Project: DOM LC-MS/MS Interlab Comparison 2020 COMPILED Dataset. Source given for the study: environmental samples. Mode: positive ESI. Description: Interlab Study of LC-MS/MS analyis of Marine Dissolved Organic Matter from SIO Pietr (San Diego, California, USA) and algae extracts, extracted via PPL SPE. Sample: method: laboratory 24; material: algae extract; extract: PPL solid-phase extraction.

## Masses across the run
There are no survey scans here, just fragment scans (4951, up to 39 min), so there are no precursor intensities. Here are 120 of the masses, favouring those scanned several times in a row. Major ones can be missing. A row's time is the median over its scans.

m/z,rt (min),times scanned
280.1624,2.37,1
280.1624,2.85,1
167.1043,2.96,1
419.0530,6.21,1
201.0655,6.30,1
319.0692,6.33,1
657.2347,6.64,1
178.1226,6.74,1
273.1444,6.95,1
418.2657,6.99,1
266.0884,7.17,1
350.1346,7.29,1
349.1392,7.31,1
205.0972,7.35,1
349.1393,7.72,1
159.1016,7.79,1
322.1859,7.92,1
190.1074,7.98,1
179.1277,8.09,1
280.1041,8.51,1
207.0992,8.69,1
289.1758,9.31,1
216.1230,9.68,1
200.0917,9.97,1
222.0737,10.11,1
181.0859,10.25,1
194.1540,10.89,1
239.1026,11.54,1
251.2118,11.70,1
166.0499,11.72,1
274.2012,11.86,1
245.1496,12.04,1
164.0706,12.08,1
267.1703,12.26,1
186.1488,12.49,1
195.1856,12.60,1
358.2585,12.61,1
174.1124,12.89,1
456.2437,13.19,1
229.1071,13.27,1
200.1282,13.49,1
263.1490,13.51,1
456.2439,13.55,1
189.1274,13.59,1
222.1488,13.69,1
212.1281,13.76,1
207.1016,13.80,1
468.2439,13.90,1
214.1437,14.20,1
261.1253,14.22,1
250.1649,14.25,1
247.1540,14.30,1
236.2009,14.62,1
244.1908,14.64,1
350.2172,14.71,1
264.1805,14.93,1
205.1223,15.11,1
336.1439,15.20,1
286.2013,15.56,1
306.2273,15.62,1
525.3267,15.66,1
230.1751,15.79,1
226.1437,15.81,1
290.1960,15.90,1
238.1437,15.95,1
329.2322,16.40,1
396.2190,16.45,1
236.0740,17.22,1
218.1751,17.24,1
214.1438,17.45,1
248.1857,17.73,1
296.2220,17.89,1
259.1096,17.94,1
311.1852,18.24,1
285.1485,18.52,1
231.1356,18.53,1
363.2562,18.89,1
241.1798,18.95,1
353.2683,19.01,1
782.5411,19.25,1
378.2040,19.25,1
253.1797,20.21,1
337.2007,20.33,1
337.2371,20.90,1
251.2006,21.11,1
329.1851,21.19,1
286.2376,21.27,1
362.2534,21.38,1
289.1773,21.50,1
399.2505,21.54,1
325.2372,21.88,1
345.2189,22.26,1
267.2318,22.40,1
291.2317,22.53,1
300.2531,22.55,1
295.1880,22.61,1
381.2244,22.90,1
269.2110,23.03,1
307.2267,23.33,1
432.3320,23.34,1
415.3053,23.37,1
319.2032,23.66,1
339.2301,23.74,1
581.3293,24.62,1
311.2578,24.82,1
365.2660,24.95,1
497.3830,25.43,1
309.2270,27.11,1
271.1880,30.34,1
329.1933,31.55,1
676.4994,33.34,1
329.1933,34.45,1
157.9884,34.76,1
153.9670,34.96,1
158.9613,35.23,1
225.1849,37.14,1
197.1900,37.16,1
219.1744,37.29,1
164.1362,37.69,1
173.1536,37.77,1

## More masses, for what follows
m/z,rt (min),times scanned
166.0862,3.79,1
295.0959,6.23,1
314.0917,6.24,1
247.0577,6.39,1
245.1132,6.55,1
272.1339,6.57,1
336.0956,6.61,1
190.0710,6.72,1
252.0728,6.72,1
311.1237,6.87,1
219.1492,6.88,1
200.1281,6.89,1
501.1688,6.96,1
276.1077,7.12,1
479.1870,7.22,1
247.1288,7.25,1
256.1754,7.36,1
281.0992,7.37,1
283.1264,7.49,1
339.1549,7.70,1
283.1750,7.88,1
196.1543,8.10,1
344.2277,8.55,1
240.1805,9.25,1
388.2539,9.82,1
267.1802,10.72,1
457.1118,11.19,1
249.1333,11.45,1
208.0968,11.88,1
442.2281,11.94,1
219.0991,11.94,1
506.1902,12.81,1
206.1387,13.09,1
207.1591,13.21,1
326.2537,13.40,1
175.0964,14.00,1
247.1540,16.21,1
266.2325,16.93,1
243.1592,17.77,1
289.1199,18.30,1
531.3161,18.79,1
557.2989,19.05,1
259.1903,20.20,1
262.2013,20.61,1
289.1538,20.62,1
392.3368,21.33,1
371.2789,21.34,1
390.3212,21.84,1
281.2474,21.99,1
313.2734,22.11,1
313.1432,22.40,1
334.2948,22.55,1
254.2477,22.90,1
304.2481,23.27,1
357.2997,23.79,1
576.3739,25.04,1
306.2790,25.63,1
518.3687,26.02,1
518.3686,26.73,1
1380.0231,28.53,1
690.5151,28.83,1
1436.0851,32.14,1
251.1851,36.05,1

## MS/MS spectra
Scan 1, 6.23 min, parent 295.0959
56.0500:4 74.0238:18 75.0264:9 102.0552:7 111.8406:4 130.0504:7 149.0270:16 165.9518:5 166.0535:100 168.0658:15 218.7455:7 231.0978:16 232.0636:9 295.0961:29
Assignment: Tentatively gamma-Glutamyl-methionine sulfoxide, C[S+]([O-])CCC(NC(=O)CCC(N)C(=O)O)C(=O)O (C10H18N2O6S, [M+H]+). Estimated probability 0.53. Class: Carboxylic acids and derivatives.
Chance of each structure for C10H18N2O6S [M+H]+:
gamma-Glutamyl-methionine sulfoxide, C[S+]([O-])CCC(NC(=O)CCC(N)C(=O)O)C(=O)O 53%
C[S+]([O-])CCC(NC(=O)C(N)CCC(=O)O)C(=O)O 4%
other 43%
Peaks:
m/z 56.0500 C3H6N+
m/z 74.0238 C2H4NO2+
m/z 102.0552 C4H8NO2+
m/z 130.0504 C5H8NO3+
m/z 149.0270 C5H9O3S+
m/z 166.0535 C5H12NO3S+
m/z 168.0658 C8H10NO3+
m/z 231.0978 C9H15N2O5+ (CH4OS lost)
m/z 232.0636 C9H14NO4S+ (CH5NO2 lost)
m/z 295.0961 precursor

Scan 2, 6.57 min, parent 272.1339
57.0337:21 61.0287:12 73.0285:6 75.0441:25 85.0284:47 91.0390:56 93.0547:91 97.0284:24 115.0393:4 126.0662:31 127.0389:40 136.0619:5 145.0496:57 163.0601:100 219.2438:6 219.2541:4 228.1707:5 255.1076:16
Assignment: [M+NH4]+ of C9H18O8; a weak lead is 2-(alpha-galactosyl)glycerol, OCC(CO)OC1OC(CO)C(O)C(O)C1O or something close to it. Estimated probability 0.61. Class: Glycerolipids.
Peaks:
m/z 57.0337 C3H5O+
m/z 61.0287 C2H5O2+
m/z 73.0285 C3H5O2+
m/z 75.0441 C3H7O2+
m/z 85.0284 C4H5O2+
m/z 91.0390 C3H7O3+
m/z 93.0547 C3H9O3+
m/z 97.0284 C5H5O2+
m/z 115.0393 C5H7O3+
m/z 127.0389 C6H7O3+
m/z 145.0496 C6H9O4+
m/z 163.0601 C6H11O5+
m/z 255.1076 C9H19O8+ (NH3 lost)

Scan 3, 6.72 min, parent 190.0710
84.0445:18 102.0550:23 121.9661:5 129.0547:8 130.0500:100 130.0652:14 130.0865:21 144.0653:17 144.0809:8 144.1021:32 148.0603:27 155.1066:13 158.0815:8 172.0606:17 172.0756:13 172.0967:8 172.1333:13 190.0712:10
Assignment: Tentatively N-acetyl-dl-glutamic acid, CC(=O)NC(CCC(=O)O)C(=O)O (C7H11NO5, [M+H]+). Estimated probability 0.54. Class: Carboxylic acids and derivatives.
Chance of each structure for C7H11NO5 [M+H]+:
N-acetyl-dl-glutamic acid, CC(=O)NC(CCC(=O)O)C(=O)O 54%
other 46%
Peaks:
m/z 84.0445 C4H6NO+
m/z 102.0550 C4H8NO2+ (C3H4O3 lost)
m/z 129.0547 C6H9O3+ (CH3NO2 lost)
m/z 130.0500 C5H8NO3+ (C2H4O2 lost)
m/z 144.0653 C6H10NO3+ (CH2O2 lost)
m/z 148.0603 C5H10NO4+ (C2H2O lost)
m/z 172.0606 C7H10NO4+ (H2O lost)
m/z 190.0712 precursor

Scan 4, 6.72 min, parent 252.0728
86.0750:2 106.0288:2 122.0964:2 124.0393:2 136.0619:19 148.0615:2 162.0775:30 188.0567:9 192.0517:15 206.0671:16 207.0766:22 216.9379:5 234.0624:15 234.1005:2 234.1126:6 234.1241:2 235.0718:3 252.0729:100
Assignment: Tentatively 2-(9H-purin-6-ylamino)butanedioic acid, O=C(O)CC(Nc1ncnc2[nH]cnc12)C(=O)O (C9H9N5O4, [M+H]+). Estimated probability 0.67. Class: Carboxylic acids and derivatives.
Chance of each structure for C9H9N5O4 [M+H]+:
2-(9H-purin-6-ylamino)butanedioic acid, O=C(O)CC(Nc1ncnc2[nH]cnc12)C(=O)O 67%
other 33%
Peaks:
m/z 106.0288 C6H4NO+
m/z 124.0393 C6H6NO2+
m/z 136.0619 C5H6N5+
m/z 162.0775 C7H8N5+ (C2H2O4 lost)
m/z 188.0567 C8H6N5O+ (CH2O2 + H2O lost)
m/z 192.0517 C7H6N5O2+ (C2H4O2 lost)
m/z 206.0671 C8H8N5O2+ (CH2O2 lost)
m/z 234.0624 C9H8N5O3+ (H2O lost)
m/z 252.0729 precursor

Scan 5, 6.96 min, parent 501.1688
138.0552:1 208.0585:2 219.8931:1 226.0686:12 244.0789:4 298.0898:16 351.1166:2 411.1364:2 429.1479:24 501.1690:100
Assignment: [M+Na]+ of C19H30N2O12, probably (NAG)(anNAM)-None, CC(=O)NC1C(OC2C3COC(O3)C(NC(C)=O)C2OC(C)C(=O)O)OC(CO)C(O)C1O. Estimated probability 0.77.
Chance of each structure for C19H30N2O12 [M+Na]+:
(NAG)(anNAM)-None, CC(=O)NC1C(OC2C3COC(O3)C(NC(C)=O)C2OC(C)C(=O)O)OC(CO)C(O)C1O 77%
other 23%
Peaks:
m/z 138.0552 C7H8NO2+
m/z 208.0585 C8H11NNaO4+
m/z 226.0686 C8H13NNaO5+
m/z 244.0789 C8H15NNaO6+
m/z 298.0898 C11H17NNaO7+
m/z 351.1166 C14H20N2NaO7+
m/z 411.1364 C16H24N2NaO9+ (C3H6O3 lost)
m/z 429.1479 C16H26N2NaO10+ (C3H4O2 lost)
m/z 501.1690 precursor

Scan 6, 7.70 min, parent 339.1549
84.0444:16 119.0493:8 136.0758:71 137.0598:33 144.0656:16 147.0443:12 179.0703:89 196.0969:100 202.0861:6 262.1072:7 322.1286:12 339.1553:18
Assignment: [M+H]+ of C16H22N2O6, probably COC(=O)C(N)CCC(=O)NC(Cc1ccc(O)cc1)C(=O)OC. Estimated probability 0.73. Class: Carboxylic acids and derivatives.
Chance of each structure for C16H22N2O6 [M+H]+:
COC(=O)C(N)CCC(=O)NC(Cc1ccc(O)cc1)C(=O)OC 73%
other 27%
Peaks:
m/z 84.0444 C4H6NO+
m/z 119.0493 C8H7O+
m/z 136.0758 C8H10NO+ tyrosine immonium
m/z 137.0598 C8H9O2+
m/z 144.0656 C6H10NO3+
m/z 147.0443 C9H7O2+
m/z 179.0703 C10H11O3+
m/z 196.0969 C10H14NO3+
m/z 202.0861 C12H12NO2+
m/z 262.1072 C14H16NO4+ (C2H7NO2 lost)
m/z 322.1286 C16H20NO6+ (NH3 lost)
m/z 339.1553 precursor

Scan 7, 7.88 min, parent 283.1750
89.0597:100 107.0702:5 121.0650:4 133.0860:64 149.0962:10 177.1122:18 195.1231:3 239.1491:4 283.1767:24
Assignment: [M+H]+, C12H26O7, OCCOCCOCCOCCOCCOCCO, Hexaethylene glycol [level 2]. Belongs to Organooxygen compounds.
Peaks:
m/z 89.0597 C4H9O2+
m/z 133.0860 C6H13O3+
m/z 177.1122 C8H17O4+
m/z 195.1231 C8H19O5+ (C4H8O2 lost)
m/z 239.1491 C10H23O6+ (C2H4O lost)
m/z 283.1767 precursor

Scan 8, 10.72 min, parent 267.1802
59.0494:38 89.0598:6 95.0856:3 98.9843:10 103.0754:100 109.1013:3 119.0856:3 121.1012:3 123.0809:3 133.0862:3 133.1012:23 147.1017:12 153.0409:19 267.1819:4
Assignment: Tentatively 2,5,8,11,14,17-Hexaoxaoctadecane, COCCOCCOCCOCCOCCOC (C12H26O6, [M+H]+). Estimated probability 0.54. Class: Organooxygen compounds.
Chance of each structure for C12H26O6 [M+H]+:
2,5,8,11,14,17-Hexaoxaoctadecane, COCCOCCOCCOCCOCCOC 54%
other 46%
Peaks:
m/z 59.0494 C3H7O+
m/z 89.0598 C4H9O2+
m/z 103.0754 C5H11O2+
m/z 133.1012 C10H13+
m/z 147.1017 C7H15O3+
m/z 267.1819 precursor

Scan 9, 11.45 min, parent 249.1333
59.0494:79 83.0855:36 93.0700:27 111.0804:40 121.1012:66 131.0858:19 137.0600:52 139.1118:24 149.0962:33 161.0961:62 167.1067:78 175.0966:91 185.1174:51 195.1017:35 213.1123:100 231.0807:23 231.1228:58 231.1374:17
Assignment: A weak lead: MG 8:1;O2, C11H20O6, [M+H]+. Estimated probability 0.51.
Peaks:
m/z 59.0494 C3H7O+
m/z 83.0855 C6H11+
m/z 93.0700 C7H9+
m/z 111.0804 C7H11O+
m/z 131.0858 C10H11+
m/z 137.0600 C8H9O2+
m/z 139.1118 C9H15O+
m/z 149.0962 C10H13O+
m/z 167.1067 C10H15O2+
m/z 175.0966 C8H15O4+ (C3H6O2 lost)
m/z 185.1174 C10H17O3+ (CH2O2 + H2O lost)
m/z 195.1017 C11H15O3+ (3 H2O lost)
m/z 213.1123 C11H17O4+ (2 H2O lost)
m/z 231.1228 C11H19O5+ (H2O lost)

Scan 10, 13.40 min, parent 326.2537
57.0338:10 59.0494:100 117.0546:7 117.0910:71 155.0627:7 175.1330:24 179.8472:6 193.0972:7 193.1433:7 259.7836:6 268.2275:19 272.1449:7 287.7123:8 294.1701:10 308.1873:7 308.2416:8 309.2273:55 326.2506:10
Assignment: Tentatively PPG (5), CC(O)COC(C)COC(C)COC(C)COC(C)CO (C15H32O6, [M+NH4]+). Estimated probability 0.68. Class: Organooxygen compounds.
Chance of each structure for C15H32O6 [M+NH4]+:
PPG (5), CC(O)COC(C)COC(C)COC(C)COC(C)CO 68%
OCCCOCCCOCCCOCCCOCCCO 9%
CC(O)COCC(C)OC(C)COCC(C)OC(C)CO 3%
other 20%
Peaks:
m/z 57.0338 C3H5O+
m/z 59.0494 C3H7O+
m/z 117.0546 C5H9O3+
m/z 117.0910 C6H13O2+
m/z 175.1330 C9H19O3+
m/z 193.1433 C9H21O4+
m/z 309.2273 C15H33O6+ (NH3 lost)
m/z 326.2506 precursor

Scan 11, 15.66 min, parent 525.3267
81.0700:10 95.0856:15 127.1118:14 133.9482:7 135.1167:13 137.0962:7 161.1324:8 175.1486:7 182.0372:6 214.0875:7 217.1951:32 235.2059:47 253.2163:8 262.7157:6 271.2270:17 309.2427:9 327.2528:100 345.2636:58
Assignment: A weak lead: MGMG 16:0;O2, C25H48O11, [M+H]+. Estimated probability 0.72.
Peaks:
m/z 81.0700 C6H9+
m/z 95.0856 C7H11+
m/z 127.1118 C8H15O+
m/z 135.1167 C10H15+
m/z 137.0962 C9H13O+
m/z 161.1324 C12H17+
m/z 175.1486 C13H19+
m/z 217.1951 C16H25+
m/z 235.2059 C16H27O+
m/z 253.2163 C16H29O2+
m/z 271.2270 C16H31O3+
m/z 327.2528 C19H35O4+
m/z 345.2636 C19H37O5+

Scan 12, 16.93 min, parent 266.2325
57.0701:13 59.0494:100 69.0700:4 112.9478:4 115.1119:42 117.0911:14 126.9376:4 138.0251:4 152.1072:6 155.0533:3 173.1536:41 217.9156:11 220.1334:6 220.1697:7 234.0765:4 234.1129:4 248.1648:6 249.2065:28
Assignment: [M+NH4]+ of C13H28O4; a weak lead is Tri(propylene glycol) butyl ether, CCCCOCC(C)OCC(C)OCC(C)O or something close to it. Estimated probability 0.55. Class: Organooxygen compounds.
Chance of each structure for C13H28O4 [M+NH4]+:
Tri(propylene glycol) butyl ether, CCCCOCC(C)OCC(C)OCC(C)O 37%
3-[3-(3-butoxypropoxy)propoxy]propan-1-ol, CCCCOCCCOCCCOCCCO 14%
other 49%
Peaks:
m/z 57.0701 C4H9+
m/z 59.0494 C3H7O+
m/z 115.1119 C7H15O+
m/z 117.0911 C6H13O2+
m/z 173.1536 C10H21O2+
m/z 249.2065 C13H29O4+ (NH3 lost)

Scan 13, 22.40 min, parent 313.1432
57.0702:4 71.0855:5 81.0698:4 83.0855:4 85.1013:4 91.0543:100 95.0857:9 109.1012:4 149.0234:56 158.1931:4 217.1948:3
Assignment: [M+H]+ of C19H20O4: Benzyl butyl phthalate, CCCCOC(=O)c1ccccc1C(=O)OCc1ccccc1, or an isomer much like it. Estimated probability 0.92. Class: Benzene and substituted derivatives.
Peaks:
m/z 71.0855 C5H11+
m/z 85.1013 C6H13+
m/z 91.0543 C7H7+
m/z 95.0857 C7H11+
m/z 109.1012 C8H13+
m/z 149.0234 C8H5O3+

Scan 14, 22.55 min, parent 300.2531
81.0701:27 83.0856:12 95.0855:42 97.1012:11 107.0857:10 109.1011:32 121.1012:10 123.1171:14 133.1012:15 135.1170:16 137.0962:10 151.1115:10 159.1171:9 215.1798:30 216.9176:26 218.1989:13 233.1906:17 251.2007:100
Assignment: A weak lead: FA 16:2;O methyl ester, C17H30O3, [M+NH4]+. Estimated probability 0.63.
Peaks:
m/z 81.0701 C6H9+
m/z 83.0856 C6H11+
m/z 95.0855 C7H11+
m/z 97.1012 C7H13+
m/z 107.0857 C8H11+
m/z 109.1011 C8H13+
m/z 123.1171 C9H15+
m/z 133.1012 C10H13+
m/z 135.1170 C10H15+
m/z 137.0962 C9H13O+
m/z 151.1115 C10H15O+
m/z 159.1171 C12H15+
m/z 215.1798 C16H23+
m/z 233.1906 C16H25O+
m/z 251.2007 C16H27O2+

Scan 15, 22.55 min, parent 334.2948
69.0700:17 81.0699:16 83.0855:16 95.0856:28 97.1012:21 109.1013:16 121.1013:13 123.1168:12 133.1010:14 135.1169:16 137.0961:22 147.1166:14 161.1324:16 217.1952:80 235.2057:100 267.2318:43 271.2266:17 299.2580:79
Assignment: [M+NH4]+ of C18H36O4; a weak lead is methyl 10-hydroxy-9-methoxyhexadecanoate, CCCCCCC(O)C(CCCCCCCC(=O)OC)OC or something close to it. Estimated probability 0.51. Class: Fatty Acyls.
Chance of each structure for C18H36O4 [M+NH4]+:
methyl 10-hydroxy-9-methoxyhexadecanoate, CCCCCCC(O)C(CCCCCCCC(=O)OC)OC 27%
other 73%
Peaks:
m/z 69.0700 C5H9+
m/z 81.0699 C6H9+
m/z 83.0855 C6H11+
m/z 95.0856 C7H11+
m/z 97.1012 C7H13+
m/z 109.1013 C8H13+
m/z 123.1168 C9H15+
m/z 133.1010 C10H13+
m/z 135.1169 C10H15+
m/z 137.0961 C9H13O+
m/z 147.1166 C11H15+
m/z 161.1324 C12H17+
m/z 217.1952 C16H25+
m/z 235.2057 C16H27O+
m/z 267.2318 C17H31O2+
m/z 271.2266 C16H31O3+
m/z 299.2580 C18H35O3+ (H2O + NH3 lost)

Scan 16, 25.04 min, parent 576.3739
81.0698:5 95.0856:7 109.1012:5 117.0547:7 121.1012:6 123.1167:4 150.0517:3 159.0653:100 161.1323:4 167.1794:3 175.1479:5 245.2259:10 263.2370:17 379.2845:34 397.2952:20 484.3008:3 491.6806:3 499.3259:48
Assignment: [M+NH4]+ of C29H50O10; a weak lead is 2,3-diacetyloxypropyl 9,10-diacetyloxyoctadecanoate, CCCCCCCCC(OC(C)=O)C(CCCCCCCC(=O)OCC(COC(C)=O)OC(C)=O)OC(C)=O or something close to it. Estimated probability 0.52.
Chance of each structure for C29H50O10 [M+NH4]+:
2,3-diacetyloxypropyl 9,10-diacetyloxyoctadecanoate, CCCCCCCCC(OC(C)=O)C(CCCCCCCC(=O)OCC(COC(C)=O)OC(C)=O)OC(C)=O 30%
1,3-diacetyloxypropan-2-yl 9,10-diacetyloxyoctadecanoate, CCCCCCCCC(OC(C)=O)C(CCCCCCCC(=O)OC(COC(C)=O)COC(C)=O)OC(C)=O 6%
other 64%
Peaks:
m/z 81.0698 C6H9+
m/z 95.0856 C7H11+
m/z 109.1012 C8H13+
m/z 117.0547 C5H9O3+
m/z 123.1167 C9H15+
m/z 159.0653 C7H11O4+
m/z 161.1323 C12H17+
m/z 175.1479 C13H19+
m/z 245.2259 C18H29+
m/z 263.2370 C18H31O+
m/z 379.2845 C23H39O4+
m/z 397.2952 C23H41O5+
m/z 499.3259 C27H47O8+ (C2H7NO2 lost)

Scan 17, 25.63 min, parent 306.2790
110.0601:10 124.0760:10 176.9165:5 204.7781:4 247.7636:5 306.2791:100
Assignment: [M+H]+ of C20H35NO; probably 4-(tetradecylamino)phenol, CCCCCCCCCCCCCCNc1ccc(O)cc1 or a near isomer. Estimated probability 0.78.
Chance of each structure for C20H35NO [M+H]+:
4-(tetradecylamino)phenol, CCCCCCCCCCCCCCNc1ccc(O)cc1 37%
CCCCCCCCCCCCCNc1ccc(OC)cc1 13%
4-(12-methyltridecylamino)phenol, CC(C)CCCCCCCCCCCNc1ccc(O)cc1 9%
other 41%
Peaks:
m/z 110.0601 C6H8NO+
m/z 124.0760 C7H10NO+
m/z 306.2791 precursor

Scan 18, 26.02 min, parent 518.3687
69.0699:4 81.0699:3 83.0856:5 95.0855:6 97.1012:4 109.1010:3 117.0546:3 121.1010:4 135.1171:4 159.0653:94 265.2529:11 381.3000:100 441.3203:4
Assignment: [M+NH4]+ of C27H48O8; a weak lead is 2,3-diacetyloxypropyl 9-acetyloxyoctadecanoate, CCCCCCCCCC(CCCCCCCC(=O)OCC(COC(C)=O)OC(C)=O)OC(C)=O or something close to it. Estimated probability 0.52.
Peaks:
m/z 83.0856 C6H11+
m/z 95.0855 C7H11+
m/z 97.1012 C7H13+
m/z 159.0653 C7H11O4+
m/z 265.2529 C18H33O+
m/z 381.3000 C23H41O4+

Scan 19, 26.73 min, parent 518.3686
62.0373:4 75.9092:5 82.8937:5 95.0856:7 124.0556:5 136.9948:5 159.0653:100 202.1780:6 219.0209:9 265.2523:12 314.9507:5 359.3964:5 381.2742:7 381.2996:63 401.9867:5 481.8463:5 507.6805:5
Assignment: [M+NH4]+ of C27H48O8; a weak lead is 2,3-diacetyloxypropyl 12-acetyloxyoctadecanoate, CCCCCCC(CCCCCCCCCCC(=O)OCC(COC(C)=O)OC(C)=O)OC(C)=O or something close to it. This scan alone may not settle the call. Estimated probability 0.51.
Chance of each structure for C27H48O8 [M+NH4]+:
2,3-diacetyloxypropyl 12-acetyloxyoctadecanoate, CCCCCCC(CCCCCCCCCCC(=O)OCC(COC(C)=O)OC(C)=O)OC(C)=O 35%
1,3-diacetyloxypropan-2-yl 12-acetyloxyoctadecanoate, CCCCCCC(CCCCCCCCCCC(=O)OC(COC(C)=O)COC(C)=O)OC(C)=O 6%
2,3-diacetyloxypropyl 10-acetyloxyoctadecanoate, CCCCCCCCC(CCCCCCCCC(=O)OCC(COC(C)=O)OC(C)=O)OC(C)=O 3%
other 56%
Peaks:
m/z 95.0856 C7H11+
m/z 159.0653 C7H11O4+
m/z 265.2523 C18H33O+
m/z 381.2996 C23H41O4+

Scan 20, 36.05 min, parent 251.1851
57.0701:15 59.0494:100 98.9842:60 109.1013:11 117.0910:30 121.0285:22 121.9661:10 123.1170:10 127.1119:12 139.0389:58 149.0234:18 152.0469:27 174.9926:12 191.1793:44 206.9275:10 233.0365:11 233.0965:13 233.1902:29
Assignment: [M+H]+ of C12H26O5; a weak lead is Tetrapropylene glycol, CC(O)COC(C)COC(C)COC(C)CO or something close to it.

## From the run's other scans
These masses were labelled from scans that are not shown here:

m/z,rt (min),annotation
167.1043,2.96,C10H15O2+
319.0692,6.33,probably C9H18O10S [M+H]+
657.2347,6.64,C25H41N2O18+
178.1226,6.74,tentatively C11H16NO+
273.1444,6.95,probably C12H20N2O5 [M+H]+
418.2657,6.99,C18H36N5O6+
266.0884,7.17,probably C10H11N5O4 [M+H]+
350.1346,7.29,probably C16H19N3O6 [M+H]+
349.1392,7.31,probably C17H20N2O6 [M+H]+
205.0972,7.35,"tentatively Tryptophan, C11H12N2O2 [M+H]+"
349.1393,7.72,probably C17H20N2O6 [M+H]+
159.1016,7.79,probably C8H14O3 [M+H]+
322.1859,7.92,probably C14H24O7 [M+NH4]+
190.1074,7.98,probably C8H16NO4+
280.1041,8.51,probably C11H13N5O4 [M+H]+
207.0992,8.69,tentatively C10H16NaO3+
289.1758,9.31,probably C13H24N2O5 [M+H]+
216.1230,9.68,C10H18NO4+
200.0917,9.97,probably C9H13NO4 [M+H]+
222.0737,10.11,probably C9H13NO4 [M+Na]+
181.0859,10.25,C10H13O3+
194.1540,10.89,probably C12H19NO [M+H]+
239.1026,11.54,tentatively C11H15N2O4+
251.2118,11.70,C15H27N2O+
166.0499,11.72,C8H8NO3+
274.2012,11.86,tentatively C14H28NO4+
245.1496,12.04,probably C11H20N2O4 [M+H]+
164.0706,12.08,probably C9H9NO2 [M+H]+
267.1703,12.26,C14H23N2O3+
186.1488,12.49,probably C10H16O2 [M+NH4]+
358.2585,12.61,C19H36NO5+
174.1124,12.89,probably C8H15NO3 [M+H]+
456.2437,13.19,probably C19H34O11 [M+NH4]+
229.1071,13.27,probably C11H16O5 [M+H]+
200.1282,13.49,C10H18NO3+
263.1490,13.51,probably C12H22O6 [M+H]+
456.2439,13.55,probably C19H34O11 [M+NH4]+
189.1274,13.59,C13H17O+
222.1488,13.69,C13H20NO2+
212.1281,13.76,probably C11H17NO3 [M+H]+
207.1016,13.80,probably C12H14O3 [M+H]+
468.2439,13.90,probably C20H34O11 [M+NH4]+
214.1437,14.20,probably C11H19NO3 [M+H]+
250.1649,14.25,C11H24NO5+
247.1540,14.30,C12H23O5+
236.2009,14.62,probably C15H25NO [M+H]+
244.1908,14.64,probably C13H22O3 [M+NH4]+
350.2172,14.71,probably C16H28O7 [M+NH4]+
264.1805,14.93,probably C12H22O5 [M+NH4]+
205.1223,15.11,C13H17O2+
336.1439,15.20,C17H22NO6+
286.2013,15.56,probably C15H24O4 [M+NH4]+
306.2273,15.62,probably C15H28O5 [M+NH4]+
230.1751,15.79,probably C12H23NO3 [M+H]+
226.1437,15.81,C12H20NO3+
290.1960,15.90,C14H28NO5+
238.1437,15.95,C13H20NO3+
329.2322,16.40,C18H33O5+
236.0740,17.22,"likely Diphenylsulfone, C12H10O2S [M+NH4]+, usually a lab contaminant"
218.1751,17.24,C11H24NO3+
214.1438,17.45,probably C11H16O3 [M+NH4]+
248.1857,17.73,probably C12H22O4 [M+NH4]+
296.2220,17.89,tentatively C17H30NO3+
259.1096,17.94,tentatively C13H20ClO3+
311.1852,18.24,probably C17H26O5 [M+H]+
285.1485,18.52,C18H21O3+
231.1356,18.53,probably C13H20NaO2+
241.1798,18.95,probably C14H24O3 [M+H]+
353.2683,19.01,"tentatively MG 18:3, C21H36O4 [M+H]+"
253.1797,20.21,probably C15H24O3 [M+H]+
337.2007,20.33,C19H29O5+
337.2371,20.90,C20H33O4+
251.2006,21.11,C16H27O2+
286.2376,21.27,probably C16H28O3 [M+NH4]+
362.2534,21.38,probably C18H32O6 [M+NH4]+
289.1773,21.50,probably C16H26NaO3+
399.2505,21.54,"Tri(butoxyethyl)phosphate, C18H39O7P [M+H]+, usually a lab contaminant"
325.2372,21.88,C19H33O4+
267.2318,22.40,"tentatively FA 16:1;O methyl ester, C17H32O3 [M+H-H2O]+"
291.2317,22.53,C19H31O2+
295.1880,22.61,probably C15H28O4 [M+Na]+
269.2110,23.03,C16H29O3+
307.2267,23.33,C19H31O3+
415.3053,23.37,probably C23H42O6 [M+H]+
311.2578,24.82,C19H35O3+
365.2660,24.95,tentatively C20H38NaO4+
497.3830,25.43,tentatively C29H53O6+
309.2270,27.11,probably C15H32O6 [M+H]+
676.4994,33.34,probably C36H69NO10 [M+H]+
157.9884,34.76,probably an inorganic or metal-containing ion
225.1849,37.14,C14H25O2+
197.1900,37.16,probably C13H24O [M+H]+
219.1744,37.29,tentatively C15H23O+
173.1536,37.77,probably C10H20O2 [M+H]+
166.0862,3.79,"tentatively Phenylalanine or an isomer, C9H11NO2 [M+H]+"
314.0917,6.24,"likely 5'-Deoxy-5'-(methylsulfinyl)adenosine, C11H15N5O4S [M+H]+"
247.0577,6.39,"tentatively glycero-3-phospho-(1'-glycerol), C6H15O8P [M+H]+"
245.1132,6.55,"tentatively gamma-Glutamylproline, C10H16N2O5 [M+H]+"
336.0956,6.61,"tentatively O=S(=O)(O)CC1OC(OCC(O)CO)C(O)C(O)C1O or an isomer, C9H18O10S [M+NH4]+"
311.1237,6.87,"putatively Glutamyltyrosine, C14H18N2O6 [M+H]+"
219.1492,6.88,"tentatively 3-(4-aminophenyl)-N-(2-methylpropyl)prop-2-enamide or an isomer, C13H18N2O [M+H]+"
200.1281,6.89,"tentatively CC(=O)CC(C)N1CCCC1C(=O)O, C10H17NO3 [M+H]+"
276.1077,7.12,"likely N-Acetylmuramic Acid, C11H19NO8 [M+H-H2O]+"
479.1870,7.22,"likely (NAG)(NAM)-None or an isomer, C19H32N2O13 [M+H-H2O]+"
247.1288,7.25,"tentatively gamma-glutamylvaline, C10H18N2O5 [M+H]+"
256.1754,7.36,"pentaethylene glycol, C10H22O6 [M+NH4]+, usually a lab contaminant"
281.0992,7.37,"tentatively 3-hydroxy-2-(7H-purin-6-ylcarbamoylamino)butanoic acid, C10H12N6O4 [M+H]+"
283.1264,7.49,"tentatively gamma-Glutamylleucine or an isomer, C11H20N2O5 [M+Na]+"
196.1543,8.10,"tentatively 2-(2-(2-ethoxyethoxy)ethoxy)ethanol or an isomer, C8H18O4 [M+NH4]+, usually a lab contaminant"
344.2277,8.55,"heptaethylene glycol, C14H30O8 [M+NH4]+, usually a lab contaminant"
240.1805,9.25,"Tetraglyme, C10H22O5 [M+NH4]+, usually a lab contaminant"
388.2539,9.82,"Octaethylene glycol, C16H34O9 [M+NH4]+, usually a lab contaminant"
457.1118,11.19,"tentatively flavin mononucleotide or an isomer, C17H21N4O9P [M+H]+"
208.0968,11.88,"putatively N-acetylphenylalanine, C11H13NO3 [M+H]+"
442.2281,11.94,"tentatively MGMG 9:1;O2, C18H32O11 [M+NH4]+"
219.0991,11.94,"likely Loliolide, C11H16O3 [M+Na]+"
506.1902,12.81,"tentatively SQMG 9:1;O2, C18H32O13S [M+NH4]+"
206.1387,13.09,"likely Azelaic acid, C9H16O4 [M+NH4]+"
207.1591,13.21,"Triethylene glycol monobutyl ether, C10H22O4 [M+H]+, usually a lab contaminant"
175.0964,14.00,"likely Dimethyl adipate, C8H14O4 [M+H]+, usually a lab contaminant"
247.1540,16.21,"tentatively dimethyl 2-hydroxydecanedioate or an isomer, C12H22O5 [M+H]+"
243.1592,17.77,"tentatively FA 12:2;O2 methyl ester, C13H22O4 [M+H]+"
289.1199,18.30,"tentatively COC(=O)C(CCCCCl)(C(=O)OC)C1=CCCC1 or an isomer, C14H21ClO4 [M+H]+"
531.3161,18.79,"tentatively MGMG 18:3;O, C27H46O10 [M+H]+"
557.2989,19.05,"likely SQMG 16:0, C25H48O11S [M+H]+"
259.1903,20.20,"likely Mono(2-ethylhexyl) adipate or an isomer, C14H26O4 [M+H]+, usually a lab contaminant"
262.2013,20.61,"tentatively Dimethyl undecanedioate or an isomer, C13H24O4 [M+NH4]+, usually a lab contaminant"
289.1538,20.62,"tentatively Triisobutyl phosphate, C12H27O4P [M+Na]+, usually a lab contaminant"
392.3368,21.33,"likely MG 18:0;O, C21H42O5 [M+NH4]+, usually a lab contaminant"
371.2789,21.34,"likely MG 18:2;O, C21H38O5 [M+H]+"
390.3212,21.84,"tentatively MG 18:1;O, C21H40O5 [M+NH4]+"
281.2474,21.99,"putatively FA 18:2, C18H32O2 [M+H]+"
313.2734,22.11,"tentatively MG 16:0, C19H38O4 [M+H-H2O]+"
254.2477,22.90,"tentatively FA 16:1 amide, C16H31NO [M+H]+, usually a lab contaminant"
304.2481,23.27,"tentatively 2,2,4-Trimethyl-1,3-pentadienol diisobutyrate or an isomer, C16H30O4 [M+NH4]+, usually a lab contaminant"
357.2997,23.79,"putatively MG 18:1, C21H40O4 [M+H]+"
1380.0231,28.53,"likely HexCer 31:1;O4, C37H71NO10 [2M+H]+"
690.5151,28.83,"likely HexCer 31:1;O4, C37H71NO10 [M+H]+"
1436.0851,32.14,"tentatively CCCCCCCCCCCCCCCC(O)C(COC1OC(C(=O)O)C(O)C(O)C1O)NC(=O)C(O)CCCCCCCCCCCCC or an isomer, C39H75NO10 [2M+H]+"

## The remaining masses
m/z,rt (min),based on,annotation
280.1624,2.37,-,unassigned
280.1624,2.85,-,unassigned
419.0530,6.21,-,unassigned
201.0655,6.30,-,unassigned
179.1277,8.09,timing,"probably [M+H]+ of the molecule that gives 196.1543 (tentatively 2-(2-(2-ethoxyethoxy)ethoxy)ethanol or an isomer), usually a lab contaminant"
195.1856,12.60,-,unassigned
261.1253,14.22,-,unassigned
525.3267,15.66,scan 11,"tentatively MGMG 16:0;O2, C25H48O11 [M+H]+"
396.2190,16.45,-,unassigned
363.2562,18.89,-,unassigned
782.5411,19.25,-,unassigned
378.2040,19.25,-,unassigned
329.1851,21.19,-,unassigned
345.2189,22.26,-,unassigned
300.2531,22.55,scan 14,"tentatively FA 16:2;O methyl ester, C17H30O3 [M+NH4]+"
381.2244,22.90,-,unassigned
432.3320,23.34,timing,probably [M+NH4]+ of the molecule that gives 415.3053 (C23H42O6)
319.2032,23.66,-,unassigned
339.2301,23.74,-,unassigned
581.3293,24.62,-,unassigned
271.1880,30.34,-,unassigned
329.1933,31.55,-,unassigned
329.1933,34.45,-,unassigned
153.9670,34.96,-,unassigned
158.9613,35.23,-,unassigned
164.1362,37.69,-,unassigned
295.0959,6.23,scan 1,"tentatively gamma-Glutamyl-methionine sulfoxide, C10H18N2O6S [M+H]+"
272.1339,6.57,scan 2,"tentatively 2-(alpha-galactosyl)glycerol or an isomer, C9H18O8 [M+NH4]+"
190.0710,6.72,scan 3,"tentatively N-acetyl-dl-glutamic acid, C7H11NO5 [M+H]+"
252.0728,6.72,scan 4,"tentatively 2-(9H-purin-6-ylamino)butanedioic acid, C9H9N5O4 [M+H]+"
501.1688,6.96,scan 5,"likely (NAG)(anNAM)-None, C19H30N2O12 [M+Na]+"
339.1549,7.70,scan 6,"likely COC(=O)C(N)CCC(=O)NC(Cc1ccc(O)cc1)C(=O)OC, C16H22N2O6 [M+H]+"
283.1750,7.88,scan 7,"putatively Hexaethylene glycol, C12H26O7 [M+H]+, usually a lab contaminant"
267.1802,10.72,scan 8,"tentatively 2,5,8,11,14,17-Hexaoxaoctadecane, C12H26O6 [M+H]+, usually a lab contaminant"
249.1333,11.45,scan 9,"tentatively MG 8:1;O2, C11H20O6 [M+H]+"
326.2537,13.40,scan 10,"tentatively PPG (5), C15H32O6 [M+NH4]+, usually a lab contaminant"
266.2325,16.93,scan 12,"tentatively Tri(propylene glycol) butyl ether or an isomer, C13H28O4 [M+NH4]+, usually a lab contaminant"
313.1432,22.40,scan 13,"Benzyl butyl phthalate or an isomer, C19H20O4 [M+H]+, usually a lab contaminant"
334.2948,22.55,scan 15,"tentatively methyl 10-hydroxy-9-methoxyhexadecanoate or an isomer, C18H36O4 [M+NH4]+"
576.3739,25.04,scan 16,"tentatively 2,3-diacetyloxypropyl 9,10-diacetyloxyoctadecanoate or an isomer, C29H50O10 [M+NH4]+"
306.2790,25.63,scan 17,"likely 4-(tetradecylamino)phenol or an isomer, C20H35NO [M+H]+"
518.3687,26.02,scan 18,"tentatively 2,3-diacetyloxypropyl 9-acetyloxyoctadecanoate or an isomer, C27H48O8 [M+NH4]+"
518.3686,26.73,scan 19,"tentatively 2,3-diacetyloxypropyl 12-acetyloxyoctadecanoate or an isomer, C27H48O8 [M+NH4]+"
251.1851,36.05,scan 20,"tentatively Tetrapropylene glycol or an isomer, C12H26O5 [M+H]+, usually a lab contaminant"

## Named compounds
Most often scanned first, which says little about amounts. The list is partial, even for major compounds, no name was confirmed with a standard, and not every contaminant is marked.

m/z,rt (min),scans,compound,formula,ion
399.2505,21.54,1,"Tri(butoxyethyl)phosphate, usually a lab contaminant",C18H39O7P,[M+H]+
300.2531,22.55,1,tentatively FA 16:2;O methyl ester,C17H30O3,[M+NH4]+
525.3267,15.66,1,tentatively MGMG 16:0;O2,C25H48O11,[M+H]+
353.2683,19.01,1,tentatively MG 18:3,C21H36O4,[M+H]+
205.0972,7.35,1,tentatively Tryptophan,C11H12N2O2,[M+H]+
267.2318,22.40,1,tentatively FA 16:1;O methyl ester,C17H32O3,[M+H-H2O]+
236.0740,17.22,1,"likely Diphenylsulfone, usually a lab contaminant",C12H10O2S,[M+NH4]+
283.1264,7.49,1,tentatively gamma-Glutamylleucine or an isomer,C11H20N2O5,[M+Na]+
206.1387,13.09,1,likely Azelaic acid,C9H16O4,[M+NH4]+
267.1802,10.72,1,"tentatively 2,5,8,11,14,17-Hexaoxaoctadecane, usually a lab contaminant",C12H26O6,[M+H]+
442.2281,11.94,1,tentatively MGMG 9:1;O2,C18H32O11,[M+NH4]+
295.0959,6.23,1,tentatively gamma-Glutamyl-methionine sulfoxide,C10H18N2O6S,[M+H]+
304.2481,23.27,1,"tentatively 2,2,4-Trimethyl-1,3-pentadienol diisobutyrate or an isomer, usually a lab contaminant",C16H30O4,[M+NH4]+
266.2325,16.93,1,"tentatively Tri(propylene glycol) butyl ether or an isomer, usually a lab contaminant",C13H28O4,[M+NH4]+
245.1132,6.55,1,tentatively gamma-Glutamylproline,C10H16N2O5,[M+H]+
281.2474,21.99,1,putatively FA 18:2,C18H32O2,[M+H]+
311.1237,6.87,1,putatively Glutamyltyrosine,C14H18N2O6,[M+H]+
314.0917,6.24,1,likely 5'-Deoxy-5'-(methylsulfinyl)adenosine,C11H15N5O4S,[M+H]+
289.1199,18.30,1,tentatively COC(=O)C(CCCCCl)(C(=O)OC)C1=CCCC1 or an isomer,C14H21ClO4,[M+H]+
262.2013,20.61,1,"tentatively Dimethyl undecanedioate or an isomer, usually a lab contaminant",C13H24O4,[M+NH4]+
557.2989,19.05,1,likely SQMG 16:0,C25H48O11S,[M+H]+
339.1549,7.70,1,likely COC(=O)C(N)CCC(=O)NC(Cc1ccc(O)cc1)C(=O)OC,C16H22N2O6,[M+H]+
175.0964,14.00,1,"likely Dimethyl adipate, usually a lab contaminant",C8H14O4,[M+H]+
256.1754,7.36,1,"pentaethylene glycol, usually a lab contaminant",C10H22O6,[M+NH4]+
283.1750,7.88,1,"putatively Hexaethylene glycol, usually a lab contaminant",C12H26O7,[M+H]+
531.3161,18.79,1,tentatively MGMG 18:3;O,C27H46O10,[M+H]+
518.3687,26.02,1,"tentatively 2,3-diacetyloxypropyl 9-acetyloxyoctadecanoate or an isomer",C27H48O8,[M+NH4]+
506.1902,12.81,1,tentatively SQMG 9:1;O2,C18H32O13S,[M+NH4]+
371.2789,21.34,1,likely MG 18:2;O,C21H38O5,[M+H]+
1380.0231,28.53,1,likely HexCer 31:1;O4,C37H71NO10,[2M+H]+
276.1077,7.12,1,likely N-Acetylmuramic Acid,C11H19NO8,[M+H-H2O]+
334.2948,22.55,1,tentatively methyl 10-hydroxy-9-methoxyhexadecanoate or an isomer,C18H36O4,[M+NH4]+
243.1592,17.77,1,tentatively FA 12:2;O2 methyl ester,C13H22O4,[M+H]+
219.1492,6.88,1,tentatively 3-(4-aminophenyl)-N-(2-methylpropyl)prop-2-enamide or an isomer,C13H18N2O,[M+H]+
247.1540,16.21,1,tentatively dimethyl 2-hydroxydecanedioate or an isomer,C12H22O5,[M+H]+
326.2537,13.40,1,"tentatively PPG (5), usually a lab contaminant",C15H32O6,[M+NH4]+
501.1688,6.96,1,likely (NAG)(anNAM)-None,C19H30N2O12,[M+Na]+
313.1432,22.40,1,"Benzyl butyl phthalate or an isomer, usually a lab contaminant",C19H20O4,[M+H]+
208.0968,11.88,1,putatively N-acetylphenylalanine,C11H13NO3,[M+H]+
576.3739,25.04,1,"tentatively 2,3-diacetyloxypropyl 9,10-diacetyloxyoctadecanoate or an isomer",C29H50O10,[M+NH4]+
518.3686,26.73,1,"tentatively 2,3-diacetyloxypropyl 12-acetyloxyoctadecanoate or an isomer",C27H48O8,[M+NH4]+
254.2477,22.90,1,"tentatively FA 16:1 amide, usually a lab contaminant",C16H31NO,[M+H]+
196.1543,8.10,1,"tentatively 2-(2-(2-ethoxyethoxy)ethoxy)ethanol or an isomer, usually a lab contaminant",C8H18O4,[M+NH4]+
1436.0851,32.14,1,tentatively CCCCCCCCCCCCCCCC(O)C(COC1OC(C(=O)O)C(O)C(O)C1O)NC(=O)C(O)CCCCCCCCCCCCC or an isomer,C39H75NO10,[2M+H]+
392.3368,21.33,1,"likely MG 18:0;O, usually a lab contaminant",C21H42O5,[M+NH4]+
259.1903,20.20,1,"likely Mono(2-ethylhexyl) adipate or an isomer, usually a lab contaminant",C14H26O4,[M+H]+
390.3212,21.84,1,tentatively MG 18:1;O,C21H40O5,[M+NH4]+
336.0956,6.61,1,tentatively O=S(=O)(O)CC1OC(OCC(O)CO)C(O)C(O)C1O or an isomer,C9H18O10S,[M+NH4]+
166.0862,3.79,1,tentatively Phenylalanine or an isomer,C9H11NO2,[M+H]+
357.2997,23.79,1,putatively MG 18:1,C21H40O4,[M+H]+
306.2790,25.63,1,likely 4-(tetradecylamino)phenol or an isomer,C20H35NO,[M+H]+
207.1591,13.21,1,"Triethylene glycol monobutyl ether, usually a lab contaminant",C10H22O4,[M+H]+
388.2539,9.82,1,"Octaethylene glycol, usually a lab contaminant",C16H34O9,[M+NH4]+
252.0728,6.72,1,tentatively 2-(9H-purin-6-ylamino)butanedioic acid,C9H9N5O4,[M+H]+
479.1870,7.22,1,likely (NAG)(NAM)-None or an isomer,C19H32N2O13,[M+H-H2O]+
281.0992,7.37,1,tentatively 3-hydroxy-2-(7H-purin-6-ylcarbamoylamino)butanoic acid,C10H12N6O4,[M+H]+
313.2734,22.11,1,tentatively MG 16:0,C19H38O4,[M+H-H2O]+
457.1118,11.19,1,tentatively flavin mononucleotide or an isomer,C17H21N4O9P,[M+H]+
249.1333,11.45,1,tentatively MG 8:1;O2,C11H20O6,[M+H]+
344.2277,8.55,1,"heptaethylene glycol, usually a lab contaminant",C14H30O8,[M+NH4]+
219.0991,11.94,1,likely Loliolide,C11H16O3,[M+Na]+
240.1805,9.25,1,"Tetraglyme, usually a lab contaminant",C10H22O5,[M+NH4]+
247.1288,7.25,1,tentatively gamma-glutamylvaline,C10H18N2O5,[M+H]+
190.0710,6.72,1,tentatively N-acetyl-dl-glutamic acid,C7H11NO5,[M+H]+
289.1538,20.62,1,"tentatively Triisobutyl phosphate, usually a lab contaminant",C12H27O4P,[M+Na]+
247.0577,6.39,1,tentatively glycero-3-phospho-(1'-glycerol),C6H15O8P,[M+H]+
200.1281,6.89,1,tentatively CC(=O)CC(C)N1CCCC1C(=O)O,C10H17NO3,[M+H]+
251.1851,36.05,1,"tentatively Tetrapropylene glycol or an isomer, usually a lab contaminant",C12H26O5,[M+H]+
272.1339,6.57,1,tentatively 2-(alpha-galactosyl)glycerol or an isomer,C9H18O8,[M+NH4]+